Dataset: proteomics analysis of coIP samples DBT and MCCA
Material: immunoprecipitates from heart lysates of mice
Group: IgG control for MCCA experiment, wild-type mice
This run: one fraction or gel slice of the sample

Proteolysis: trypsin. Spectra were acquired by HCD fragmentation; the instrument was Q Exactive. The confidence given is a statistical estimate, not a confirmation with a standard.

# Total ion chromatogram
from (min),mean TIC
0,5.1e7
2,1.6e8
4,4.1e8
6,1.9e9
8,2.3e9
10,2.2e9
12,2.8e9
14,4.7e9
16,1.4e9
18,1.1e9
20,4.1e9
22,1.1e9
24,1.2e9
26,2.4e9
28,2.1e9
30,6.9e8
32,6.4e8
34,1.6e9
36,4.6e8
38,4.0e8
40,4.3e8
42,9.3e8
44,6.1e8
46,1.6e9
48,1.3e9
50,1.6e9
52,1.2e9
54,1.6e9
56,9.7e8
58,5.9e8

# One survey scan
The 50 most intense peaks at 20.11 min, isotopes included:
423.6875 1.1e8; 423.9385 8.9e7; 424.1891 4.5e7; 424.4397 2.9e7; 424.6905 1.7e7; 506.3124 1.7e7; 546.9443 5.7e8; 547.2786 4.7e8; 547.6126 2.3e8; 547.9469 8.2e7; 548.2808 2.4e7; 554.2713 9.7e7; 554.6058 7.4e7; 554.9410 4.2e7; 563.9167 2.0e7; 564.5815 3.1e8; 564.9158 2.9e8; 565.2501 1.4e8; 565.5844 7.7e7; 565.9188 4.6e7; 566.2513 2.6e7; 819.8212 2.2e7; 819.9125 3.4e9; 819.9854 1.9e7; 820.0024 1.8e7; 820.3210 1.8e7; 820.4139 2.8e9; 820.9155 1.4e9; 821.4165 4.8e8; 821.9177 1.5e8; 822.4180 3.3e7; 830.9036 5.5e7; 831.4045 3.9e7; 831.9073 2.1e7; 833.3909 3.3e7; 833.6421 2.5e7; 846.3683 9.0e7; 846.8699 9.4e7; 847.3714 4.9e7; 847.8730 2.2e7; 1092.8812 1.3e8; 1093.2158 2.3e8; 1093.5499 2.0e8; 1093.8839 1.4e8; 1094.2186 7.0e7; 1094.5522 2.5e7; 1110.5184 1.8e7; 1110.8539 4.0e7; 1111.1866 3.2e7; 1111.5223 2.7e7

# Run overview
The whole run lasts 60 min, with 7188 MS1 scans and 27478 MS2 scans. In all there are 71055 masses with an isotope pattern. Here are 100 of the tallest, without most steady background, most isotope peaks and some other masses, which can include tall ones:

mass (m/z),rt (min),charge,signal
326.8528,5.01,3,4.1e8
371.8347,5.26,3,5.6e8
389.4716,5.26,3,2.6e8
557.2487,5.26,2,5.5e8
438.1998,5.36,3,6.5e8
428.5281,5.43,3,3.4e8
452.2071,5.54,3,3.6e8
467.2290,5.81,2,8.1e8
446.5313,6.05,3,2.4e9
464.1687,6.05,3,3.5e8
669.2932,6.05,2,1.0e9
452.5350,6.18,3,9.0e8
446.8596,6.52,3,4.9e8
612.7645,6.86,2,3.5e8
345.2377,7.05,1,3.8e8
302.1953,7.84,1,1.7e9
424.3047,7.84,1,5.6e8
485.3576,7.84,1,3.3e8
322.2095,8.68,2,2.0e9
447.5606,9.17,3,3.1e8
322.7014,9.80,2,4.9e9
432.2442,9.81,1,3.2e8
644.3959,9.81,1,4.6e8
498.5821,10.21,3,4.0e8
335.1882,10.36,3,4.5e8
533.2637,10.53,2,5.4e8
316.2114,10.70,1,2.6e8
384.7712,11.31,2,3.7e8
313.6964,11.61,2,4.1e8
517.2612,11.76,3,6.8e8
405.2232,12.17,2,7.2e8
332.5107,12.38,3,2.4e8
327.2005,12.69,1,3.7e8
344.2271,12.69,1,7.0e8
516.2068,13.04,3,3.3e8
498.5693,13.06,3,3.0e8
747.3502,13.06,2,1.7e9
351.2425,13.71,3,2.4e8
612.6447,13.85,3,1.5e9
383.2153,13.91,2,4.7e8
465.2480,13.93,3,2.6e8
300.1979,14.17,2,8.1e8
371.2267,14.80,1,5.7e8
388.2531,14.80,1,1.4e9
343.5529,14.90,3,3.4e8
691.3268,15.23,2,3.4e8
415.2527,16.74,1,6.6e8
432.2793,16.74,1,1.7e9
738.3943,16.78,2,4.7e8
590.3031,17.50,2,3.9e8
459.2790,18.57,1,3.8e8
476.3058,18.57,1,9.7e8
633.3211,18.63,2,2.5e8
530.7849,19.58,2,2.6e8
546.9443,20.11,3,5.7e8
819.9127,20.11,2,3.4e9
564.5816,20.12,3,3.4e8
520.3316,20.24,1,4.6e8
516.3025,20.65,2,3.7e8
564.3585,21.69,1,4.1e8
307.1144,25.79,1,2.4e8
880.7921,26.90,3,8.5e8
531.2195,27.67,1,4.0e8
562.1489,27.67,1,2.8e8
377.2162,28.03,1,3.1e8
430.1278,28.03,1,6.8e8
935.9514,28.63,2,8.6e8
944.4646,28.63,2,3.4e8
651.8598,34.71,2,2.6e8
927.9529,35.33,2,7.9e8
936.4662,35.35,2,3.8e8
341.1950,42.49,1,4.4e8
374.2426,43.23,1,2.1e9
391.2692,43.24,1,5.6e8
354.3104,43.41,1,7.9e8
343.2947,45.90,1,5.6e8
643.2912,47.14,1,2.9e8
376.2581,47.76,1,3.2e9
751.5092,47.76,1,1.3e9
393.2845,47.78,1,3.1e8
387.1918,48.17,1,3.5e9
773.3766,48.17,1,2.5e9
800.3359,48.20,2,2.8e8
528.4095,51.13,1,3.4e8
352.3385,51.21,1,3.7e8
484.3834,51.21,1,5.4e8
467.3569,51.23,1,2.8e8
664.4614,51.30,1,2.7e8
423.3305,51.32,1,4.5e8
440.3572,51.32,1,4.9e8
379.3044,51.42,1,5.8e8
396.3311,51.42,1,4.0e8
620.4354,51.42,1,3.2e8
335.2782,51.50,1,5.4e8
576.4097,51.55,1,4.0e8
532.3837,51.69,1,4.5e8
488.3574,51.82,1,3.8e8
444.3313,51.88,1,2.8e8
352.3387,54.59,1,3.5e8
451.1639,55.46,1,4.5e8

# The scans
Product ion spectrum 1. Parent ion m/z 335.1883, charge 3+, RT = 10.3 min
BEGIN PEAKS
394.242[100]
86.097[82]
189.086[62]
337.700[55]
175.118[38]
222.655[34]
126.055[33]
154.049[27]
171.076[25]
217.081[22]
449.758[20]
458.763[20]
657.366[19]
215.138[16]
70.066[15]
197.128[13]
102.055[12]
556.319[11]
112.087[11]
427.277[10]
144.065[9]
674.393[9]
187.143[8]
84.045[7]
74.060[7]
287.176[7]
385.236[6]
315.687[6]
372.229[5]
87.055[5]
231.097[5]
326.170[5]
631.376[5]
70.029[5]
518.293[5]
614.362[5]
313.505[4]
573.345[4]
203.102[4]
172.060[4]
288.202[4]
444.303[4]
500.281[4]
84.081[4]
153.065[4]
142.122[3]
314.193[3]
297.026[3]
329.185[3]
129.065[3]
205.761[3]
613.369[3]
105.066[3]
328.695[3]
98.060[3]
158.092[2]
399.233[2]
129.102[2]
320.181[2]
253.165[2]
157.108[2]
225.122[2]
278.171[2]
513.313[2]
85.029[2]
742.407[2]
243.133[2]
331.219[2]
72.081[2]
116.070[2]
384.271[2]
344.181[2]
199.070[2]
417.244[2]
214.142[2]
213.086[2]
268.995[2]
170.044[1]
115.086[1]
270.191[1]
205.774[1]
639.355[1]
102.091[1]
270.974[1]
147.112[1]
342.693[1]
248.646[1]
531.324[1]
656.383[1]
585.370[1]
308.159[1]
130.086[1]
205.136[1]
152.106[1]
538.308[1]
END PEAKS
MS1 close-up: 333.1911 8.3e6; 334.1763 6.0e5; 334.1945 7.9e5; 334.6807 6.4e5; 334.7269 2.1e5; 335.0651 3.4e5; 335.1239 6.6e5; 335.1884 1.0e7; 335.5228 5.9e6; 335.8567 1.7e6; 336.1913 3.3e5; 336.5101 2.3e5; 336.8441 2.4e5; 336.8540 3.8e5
Leading candidate: SEITELRR - very strong
Identified fragments:
- immonium T, 74.060
- immonium E-18, 84.045
- immonium L/I, 86.097
- immonium E, 102.055
- immonium R-17, 112.087
- y1-18, 157.108
- y1-17, 158.092
- y1, 175.118
- int. IT-28, 187.143
- a2, 189.086
- int. IT-18, 197.128
- b2-18, 199.070
- int. TE-28, 203.102
- int. TE-18, 213.086
- y3-17^2+, 214.142
- int. IT, 215.138
- b2, 217.081
- y3^2+, 222.655
- int. EI-18, 225.122
- int. TE, 231.097
- int. EI, 243.133
- int. LR, 270.191
- y4-18^2+, 278.171
- y4^2+, 287.176
- y2-17, 314.193
- int. EIT-18, 326.170
- y5-18^2+, 328.695
- precursor-18^3+, 329.185
- y2, 331.219
- y5^2+, 337.700
- int. EIT, 344.181
- y6-18^2+, 385.236
- y6^2+, 394.242
- int. ELR, 399.233
- y3-17, 427.277
- y3, 444.303
- y7-18^2+, 449.758
- y7^2+, 458.763
- int. TELR, 500.281
- y4-17, 556.319
- y4, 573.345
- y5-18, 656.383
- y5-17, 657.366
- y5, 674.393

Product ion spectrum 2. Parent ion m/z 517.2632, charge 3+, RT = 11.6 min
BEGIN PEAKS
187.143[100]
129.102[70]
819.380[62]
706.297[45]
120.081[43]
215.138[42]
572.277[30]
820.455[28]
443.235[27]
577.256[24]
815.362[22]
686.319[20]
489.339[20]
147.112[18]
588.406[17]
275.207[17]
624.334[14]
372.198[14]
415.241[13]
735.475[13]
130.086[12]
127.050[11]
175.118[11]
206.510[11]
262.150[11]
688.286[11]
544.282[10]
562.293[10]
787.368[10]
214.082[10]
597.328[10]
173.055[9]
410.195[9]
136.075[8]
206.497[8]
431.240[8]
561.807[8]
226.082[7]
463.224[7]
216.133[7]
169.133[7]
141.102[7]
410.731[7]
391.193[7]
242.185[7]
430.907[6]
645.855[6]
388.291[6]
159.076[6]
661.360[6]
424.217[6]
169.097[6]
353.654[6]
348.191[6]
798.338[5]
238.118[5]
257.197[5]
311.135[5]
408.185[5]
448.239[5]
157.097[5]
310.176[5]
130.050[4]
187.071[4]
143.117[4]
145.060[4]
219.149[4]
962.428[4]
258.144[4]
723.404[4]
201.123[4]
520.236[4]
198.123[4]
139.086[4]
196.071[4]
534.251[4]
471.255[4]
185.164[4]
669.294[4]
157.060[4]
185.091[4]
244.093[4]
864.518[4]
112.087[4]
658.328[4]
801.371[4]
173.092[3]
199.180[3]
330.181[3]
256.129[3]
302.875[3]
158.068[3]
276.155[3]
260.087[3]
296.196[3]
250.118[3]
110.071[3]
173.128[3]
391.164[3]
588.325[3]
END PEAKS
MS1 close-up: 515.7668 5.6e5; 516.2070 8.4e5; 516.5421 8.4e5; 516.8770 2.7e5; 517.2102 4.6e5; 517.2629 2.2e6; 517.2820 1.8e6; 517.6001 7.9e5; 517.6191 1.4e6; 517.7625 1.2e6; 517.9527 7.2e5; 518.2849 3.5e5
Leading candidate: GDSPASSKPVSINYK - strong
Identified fragments:
- y1-18, 129.102
- y1-17, 130.086
- immonium Y, 136.075
- a2, 145.060
- y1, 147.112
- b2, 173.055
- b3, 260.087
- y2, 310.176
- y7^2+, 410.731
- y3, 424.217
- y12^3+, 430.907
- y12^3+ isotope, 431.240
- y10^2+, 561.807
- y11-18^2+, 588.325
- y11^2+, 597.328
- y5, 624.334
- y12^2+, 645.855
- y6, 723.404
- y7, 820.455
Probably mixed in: RTNAENEFVTIKK [z=3] - y2 275.207, b3 372.198, y3 388.291, b4 443.235, y4 489.339, b5 572.277, y5 588.406, b6 686.319, y6 735.475, b7 815.362, y7 864.518, b8 962.428

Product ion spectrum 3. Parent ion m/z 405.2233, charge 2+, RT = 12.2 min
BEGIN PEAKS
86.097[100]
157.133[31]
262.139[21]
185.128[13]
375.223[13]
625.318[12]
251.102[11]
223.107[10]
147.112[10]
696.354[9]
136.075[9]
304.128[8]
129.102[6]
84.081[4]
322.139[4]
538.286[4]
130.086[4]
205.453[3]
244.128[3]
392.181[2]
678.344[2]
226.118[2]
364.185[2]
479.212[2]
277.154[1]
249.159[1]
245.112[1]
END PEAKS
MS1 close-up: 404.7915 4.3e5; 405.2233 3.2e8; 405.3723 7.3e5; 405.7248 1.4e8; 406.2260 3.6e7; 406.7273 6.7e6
Leading candidate: LASYLDK - very strong
Identified fragments:
- immonium K-17, 84.081
- immonium L/I, 86.097
- y1-18, 129.102
- y1-17, 130.086
- immonium Y, 136.075
- y1, 147.112
- a2, 157.133
- b2, 185.128
- int. SY-28, 223.107
- y2-18, 244.128
- y2-17, 245.112
- int. YL-28, 249.159
- int. SY, 251.102
- y2, 262.139
- int. YL, 277.154
- int. ASY-18, 304.128
- int. ASY, 322.139
- int. SYL, 364.185
- y3, 375.223
- int. YLD, 392.181
- int. SYLD, 479.212
- y4, 538.286
- y5, 625.318
- y6-18, 678.344
- y6, 696.354

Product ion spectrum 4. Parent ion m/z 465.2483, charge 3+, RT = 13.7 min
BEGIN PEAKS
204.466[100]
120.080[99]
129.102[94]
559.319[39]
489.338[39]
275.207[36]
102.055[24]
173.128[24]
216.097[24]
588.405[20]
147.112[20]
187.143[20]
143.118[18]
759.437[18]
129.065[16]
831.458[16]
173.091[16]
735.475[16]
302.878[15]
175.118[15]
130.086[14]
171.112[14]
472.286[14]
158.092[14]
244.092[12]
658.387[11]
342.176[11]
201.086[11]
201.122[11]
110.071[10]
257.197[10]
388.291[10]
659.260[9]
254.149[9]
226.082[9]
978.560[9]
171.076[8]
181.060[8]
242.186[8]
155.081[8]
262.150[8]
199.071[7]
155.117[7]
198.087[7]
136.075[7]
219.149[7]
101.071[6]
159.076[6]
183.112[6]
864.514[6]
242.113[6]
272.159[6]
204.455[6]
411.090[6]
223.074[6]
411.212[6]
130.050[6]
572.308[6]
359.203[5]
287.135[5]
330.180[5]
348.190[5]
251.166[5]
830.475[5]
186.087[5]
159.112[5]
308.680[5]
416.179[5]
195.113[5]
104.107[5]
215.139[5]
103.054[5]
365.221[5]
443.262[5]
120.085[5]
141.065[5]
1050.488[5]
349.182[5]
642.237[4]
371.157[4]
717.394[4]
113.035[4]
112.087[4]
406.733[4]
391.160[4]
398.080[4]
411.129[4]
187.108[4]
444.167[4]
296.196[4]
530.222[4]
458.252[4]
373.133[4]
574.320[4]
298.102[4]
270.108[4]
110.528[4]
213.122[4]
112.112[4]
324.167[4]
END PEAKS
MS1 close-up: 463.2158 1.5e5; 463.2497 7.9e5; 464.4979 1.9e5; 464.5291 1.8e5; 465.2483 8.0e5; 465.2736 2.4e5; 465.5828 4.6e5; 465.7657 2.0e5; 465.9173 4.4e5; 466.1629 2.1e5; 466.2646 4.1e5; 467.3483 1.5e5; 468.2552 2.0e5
Leading candidate: TNAENEFVTIKK - very strong
Identified fragments:
- immonium E, 102.055
- immonium F, 120.080
- y1-18, 129.102
- y1-17, 130.086
- y1, 147.112
- b2-18, 198.087
- b2-17, 199.071
- b2, 216.097
- y2-18, 257.197
- b3-17, 270.108
- y2, 275.207
- b3, 287.135
- int. FVT-18, 330.180
- int. FVT, 348.190
- int. ENE, 373.133
- y3, 388.291
- int. NEF, 391.160
- b4, 416.179
- y4, 489.338
- b5, 530.222
- y5, 588.405
- b6-17, 642.237
- b6, 659.260
- y6, 735.475
- y7, 864.514
- y8, 978.560

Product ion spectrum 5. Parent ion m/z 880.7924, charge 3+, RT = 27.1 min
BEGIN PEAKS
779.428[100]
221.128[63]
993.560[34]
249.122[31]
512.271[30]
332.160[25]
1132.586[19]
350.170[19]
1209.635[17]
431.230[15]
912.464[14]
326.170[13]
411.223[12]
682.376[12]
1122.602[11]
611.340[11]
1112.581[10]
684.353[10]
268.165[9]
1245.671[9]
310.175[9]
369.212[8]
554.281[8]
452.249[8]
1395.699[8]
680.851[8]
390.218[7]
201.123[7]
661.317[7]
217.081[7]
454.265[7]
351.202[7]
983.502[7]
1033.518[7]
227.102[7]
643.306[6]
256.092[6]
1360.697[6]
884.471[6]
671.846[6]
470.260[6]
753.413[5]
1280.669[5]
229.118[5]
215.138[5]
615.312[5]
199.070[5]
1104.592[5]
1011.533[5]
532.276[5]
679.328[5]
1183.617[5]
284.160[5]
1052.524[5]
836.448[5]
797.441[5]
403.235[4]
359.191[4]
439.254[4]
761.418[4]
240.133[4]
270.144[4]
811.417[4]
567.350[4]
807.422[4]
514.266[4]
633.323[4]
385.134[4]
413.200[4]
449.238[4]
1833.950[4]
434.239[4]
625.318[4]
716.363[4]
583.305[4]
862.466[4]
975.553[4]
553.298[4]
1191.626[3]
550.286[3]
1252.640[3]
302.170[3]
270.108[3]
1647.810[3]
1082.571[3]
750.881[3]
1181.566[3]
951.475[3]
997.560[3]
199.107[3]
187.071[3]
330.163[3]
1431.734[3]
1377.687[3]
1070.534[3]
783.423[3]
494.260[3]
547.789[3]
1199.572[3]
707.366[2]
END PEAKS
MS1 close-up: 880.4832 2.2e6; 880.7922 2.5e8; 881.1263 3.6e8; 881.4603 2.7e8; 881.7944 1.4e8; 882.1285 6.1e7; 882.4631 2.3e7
Leading candidate: TFTVTEKPEVIDASELTPAVTTYK - very strong
Identified fragments:
- int. DA, 187.071
- int. SE-18, 199.070
- int. TP, 199.107
- int. TV, 201.123
- int. LT, 215.138
- int. SE, 217.081
- a2, 221.128
- int. PE, 227.102
- int. EV, 229.118
- b2, 249.122
- int. PAV, 268.165
- int. TPA, 270.144
- int. TVT-18, 284.160
- int. TVT, 302.170
- y2, 310.175
- int. PEV, 326.170
- int. VTE, 330.163
- b3-18, 332.160
- b3, 350.170
- int. TEK, 359.191
- int. TPAV, 369.212
- y7^2+, 390.218
- y3, 411.223
- b4-18, 431.230
- int. PEVI, 439.254
- b4, 449.238
- int. KPEV, 454.265
- int. PAVTT, 470.260
- y4-18, 494.260
- y4, 512.271
- b5-18, 532.276
- b5, 550.286
- int. PEVID, 554.281
- y5, 611.340
- int. PEVIDA, 625.318
- int. PAVTTY, 633.323
- b6-18, 661.317
- b12-18^2+, 671.846
- b6, 679.328
- b12^2+, 680.851
- y6, 682.376
- b13-18^2+, 707.366
- b13^2+, 716.363
- b14-18^2+, 750.881
- y7-18, 761.418
- y7, 779.428
- b7, 807.422
- y8-18, 862.466
- y9-18, 975.553
- y9, 993.560
- b9, 1033.518
- y10-18, 1104.592
- y10, 1122.602
- b10, 1132.586
- y11-18, 1191.626
- y11, 1209.635
- b11, 1245.671
- y12, 1280.669
- b12, 1360.697
- y13-18, 1377.687
- y13, 1395.699
- b13, 1431.734
- b15, 1647.810
- y17, 1833.950

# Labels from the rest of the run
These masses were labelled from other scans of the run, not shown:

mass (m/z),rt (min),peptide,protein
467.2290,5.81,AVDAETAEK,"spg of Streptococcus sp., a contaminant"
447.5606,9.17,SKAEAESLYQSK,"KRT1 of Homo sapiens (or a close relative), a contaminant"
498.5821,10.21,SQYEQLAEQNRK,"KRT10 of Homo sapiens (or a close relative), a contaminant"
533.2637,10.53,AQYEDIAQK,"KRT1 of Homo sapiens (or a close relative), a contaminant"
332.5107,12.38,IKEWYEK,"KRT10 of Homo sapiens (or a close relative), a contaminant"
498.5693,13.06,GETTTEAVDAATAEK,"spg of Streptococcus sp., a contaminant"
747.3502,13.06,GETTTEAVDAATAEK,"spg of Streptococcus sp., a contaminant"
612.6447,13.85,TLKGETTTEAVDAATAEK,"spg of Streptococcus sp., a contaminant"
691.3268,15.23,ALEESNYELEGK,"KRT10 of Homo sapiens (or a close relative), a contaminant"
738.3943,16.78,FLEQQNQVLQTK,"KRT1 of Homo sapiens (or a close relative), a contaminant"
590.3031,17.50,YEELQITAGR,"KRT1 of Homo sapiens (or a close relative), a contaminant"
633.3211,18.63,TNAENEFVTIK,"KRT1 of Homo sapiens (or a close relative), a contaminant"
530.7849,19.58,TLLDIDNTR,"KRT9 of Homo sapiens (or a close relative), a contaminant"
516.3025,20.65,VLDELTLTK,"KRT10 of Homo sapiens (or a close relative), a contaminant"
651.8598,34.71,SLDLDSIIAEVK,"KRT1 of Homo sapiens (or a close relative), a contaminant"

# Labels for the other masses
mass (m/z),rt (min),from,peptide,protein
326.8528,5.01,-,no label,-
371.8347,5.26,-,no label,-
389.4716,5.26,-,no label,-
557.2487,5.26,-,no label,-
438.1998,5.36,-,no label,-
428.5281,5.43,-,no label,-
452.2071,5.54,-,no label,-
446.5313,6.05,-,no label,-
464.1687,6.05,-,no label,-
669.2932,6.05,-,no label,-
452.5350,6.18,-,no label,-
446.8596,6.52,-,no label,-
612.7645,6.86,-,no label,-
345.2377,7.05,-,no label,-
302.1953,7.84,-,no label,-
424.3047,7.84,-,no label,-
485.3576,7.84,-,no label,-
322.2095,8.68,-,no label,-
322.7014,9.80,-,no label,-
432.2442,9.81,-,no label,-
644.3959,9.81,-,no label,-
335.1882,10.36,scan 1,SEITELRR,"KRT10 of Homo sapiens (or a close relative), a contaminant"
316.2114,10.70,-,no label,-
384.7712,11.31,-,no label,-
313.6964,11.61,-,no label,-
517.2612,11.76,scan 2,GDSPASSKPVSINYK,Fn1
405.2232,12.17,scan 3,LASYLDK,"KRT9 of Homo sapiens (or a close relative), a contaminant"
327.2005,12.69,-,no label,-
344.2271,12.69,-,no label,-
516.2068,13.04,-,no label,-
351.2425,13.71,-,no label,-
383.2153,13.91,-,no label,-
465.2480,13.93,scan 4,TNAENEFVTIKK,"KRT1 of Homo sapiens (or a close relative), a contaminant"
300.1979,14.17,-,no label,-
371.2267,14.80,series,"likely a PEG-type polymer or detergent, one of a series 44.026 Da apart in neutral mass",-
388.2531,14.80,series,"likely a PEG-type polymer or detergent, one of a series 44.026 Da apart in neutral mass",-
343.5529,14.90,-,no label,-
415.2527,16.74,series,"likely a PEG-type polymer or detergent, one of a series 44.026 Da apart in neutral mass",-
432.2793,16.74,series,"likely a PEG-type polymer or detergent, one of a series 44.026 Da apart in neutral mass",-
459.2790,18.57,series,"likely a PEG-type polymer or detergent, one of a series 44.026 Da apart in neutral mass",-
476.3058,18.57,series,"likely a PEG-type polymer or detergent, one of a series 44.026 Da apart in neutral mass",-
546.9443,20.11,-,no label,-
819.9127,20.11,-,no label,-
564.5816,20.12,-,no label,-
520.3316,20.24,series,"likely a PEG-type polymer or detergent, one of a series 44.026 Da apart in neutral mass",-
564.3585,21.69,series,"likely a PEG-type polymer or detergent, one of a series 44.026 Da apart in neutral mass",-
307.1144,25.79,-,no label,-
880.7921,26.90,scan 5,TFTVTEKPEVIDASELTPAVTTYK,"spg of Streptococcus sp., a contaminant"
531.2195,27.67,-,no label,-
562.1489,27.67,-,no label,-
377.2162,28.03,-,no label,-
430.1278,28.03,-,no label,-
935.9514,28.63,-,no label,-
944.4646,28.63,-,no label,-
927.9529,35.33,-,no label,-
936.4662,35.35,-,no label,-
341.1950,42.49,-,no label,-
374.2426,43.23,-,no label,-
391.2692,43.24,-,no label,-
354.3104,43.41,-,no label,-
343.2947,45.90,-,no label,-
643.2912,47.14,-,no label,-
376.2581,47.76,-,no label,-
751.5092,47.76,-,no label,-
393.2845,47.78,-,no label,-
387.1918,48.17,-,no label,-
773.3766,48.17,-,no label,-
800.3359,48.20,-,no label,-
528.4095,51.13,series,"likely a PEG-type polymer or detergent, one of a series 44.026 Da apart in neutral mass",-
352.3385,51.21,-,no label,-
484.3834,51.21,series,"likely a PEG-type polymer or detergent, one of a series 44.026 Da apart in neutral mass",-
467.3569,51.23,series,"likely a PEG-type polymer or detergent, one of a series 44.026 Da apart in neutral mass",-
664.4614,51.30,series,"likely a PEG-type polymer or detergent, one of a series 44.026 Da apart in neutral mass",-
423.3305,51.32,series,"likely a PEG-type polymer or detergent, one of a series 44.026 Da apart in neutral mass",-
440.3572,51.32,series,"likely a PEG-type polymer or detergent, one of a series 44.026 Da apart in neutral mass",-
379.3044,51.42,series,"likely a PEG-type polymer or detergent, one of a series 44.026 Da apart in neutral mass",-
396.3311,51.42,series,"likely a PEG-type polymer or detergent, one of a series 44.026 Da apart in neutral mass",-
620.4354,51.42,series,"likely a PEG-type polymer or detergent, one of a series 44.026 Da apart in neutral mass",-
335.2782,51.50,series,"likely a PEG-type polymer or detergent, one of a series 44.026 Da apart in neutral mass",-
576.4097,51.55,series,"likely a PEG-type polymer or detergent, one of a series 44.026 Da apart in neutral mass",-
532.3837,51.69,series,"likely a PEG-type polymer or detergent, one of a series 44.026 Da apart in neutral mass",-
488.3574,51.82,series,"likely a PEG-type polymer or detergent, one of a series 44.026 Da apart in neutral mass",-
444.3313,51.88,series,"likely a PEG-type polymer or detergent, one of a series 44.026 Da apart in neutral mass",-
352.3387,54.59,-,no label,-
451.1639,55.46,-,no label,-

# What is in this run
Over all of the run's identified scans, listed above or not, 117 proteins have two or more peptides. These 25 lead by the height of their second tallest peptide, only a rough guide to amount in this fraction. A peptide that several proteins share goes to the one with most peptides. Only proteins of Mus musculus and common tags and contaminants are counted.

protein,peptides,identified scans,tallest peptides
"Immunoglobulin G-binding protein G (spg, P06654, Streptococcus sp.), a common contaminant",58,320,1.7e9 1.5e9 8.5e8
"Keratin, type II cytoskeletal 1 (KRT1, P04264, Homo sapiens), a common contaminant",69,319,5.5e8 5.4e8 4.7e8
"Keratin, type I cytoskeletal 10 (KRT10, P13645, Homo sapiens), a common contaminant",41,158,5.5e8 4.5e8 4.0e8
"Keratin, type I cytoskeletal 9 (KRT9, P35527, Homo sapiens), a common contaminant",46,161,7.2e8 2.6e8 1.2e8
"Keratin, type II cytoskeletal 2 epidermal (KRT2, P35908, Homo sapiens), a common contaminant",48,138,3.2e8 2.2e8 1.9e8
"Albumin (ALB, P02769, Bos taurus), a common contaminant",44,93,1.6e8 1.1e8 7.6e7
"Trypsin (P00761, Sus scrofa), a common contaminant",8,78,5.3e9 7.8e7 2.7e7
"Myosin-6 (Myh6, Q02566)",126,233,4.6e7 4.5e7 3.8e7
"Keratin, type I cytoskeletal 16 (KRT16, P08779, Homo sapiens), a common contaminant",31,43,6.1e7 4.2e7 2.5e7
"Titin (Ttn, A2ASS6)",945,1196,3.0e7 2.9e7 2.6e7
"Keratin, type II cytoskeletal 5 (KRT5, P13647, Homo sapiens), a common contaminant",33,49,3.6e7 2.6e7 2.4e7
"Keratin, type I cytoskeletal 14 (KRT14, P02533, Homo sapiens), a common contaminant",12,26,3.6e7 2.6e7 1.2e7
"Basement membrane-specific heparan sulfate proteoglycan core protein (Hspg2, Q05793)",72,88,6.5e7 2.3e7 1.4e7
"Hornerin (HRNR, Q86YZ3, Homo sapiens), a common contaminant",16,24,7.1e7 2.0e7 1.3e7
"Myosin-9 (Myh9, Q8VDD5)",99,138,2.5e7 1.6e7 1.4e7
"Keratin, type II cytoskeletal 6A (KRT6A, P02538, Homo sapiens), a common contaminant",16,20,1.2e7 1.1e7 6.0e6
"Collagen alpha-1(III) chain (Col3a1, P08121)",11,13,1.5e7 1.1e7 1.0e7
"trypsin (Try10, Q792Z1)",2,9,1.3e7 1.1e7
"Plectin (Plec, Q9QXS1)",168,194,1.6e7 1.0e7 8.5e6
"Desmoplakin (Dsp, E9Q557)",84,98,1.4e7 9.9e6 9.8e6
"ADP/ATP translocase 1 (Slc25a4, P48962)",14,14,1.4e7 9.6e6 6.8e6
"Spectrin alpha chain, non-erythrocytic 1 (Sptan1, P16546)",79,95,9.2e6 9.2e6 8.4e6
"Collagen alpha-1(I) chain (Col1a1, P11087)",10,11,1.6e7 9.2e6 8.0e6
"Spectrin beta chain, non-erythrocytic 1 (Sptbn1, Q62261)",53,59,1.3e7 8.8e6 7.8e6
"Collagen alpha-2(IV) chain (Col4a2, P08122)",7,9,9.8e6 7.9e6 4.2e6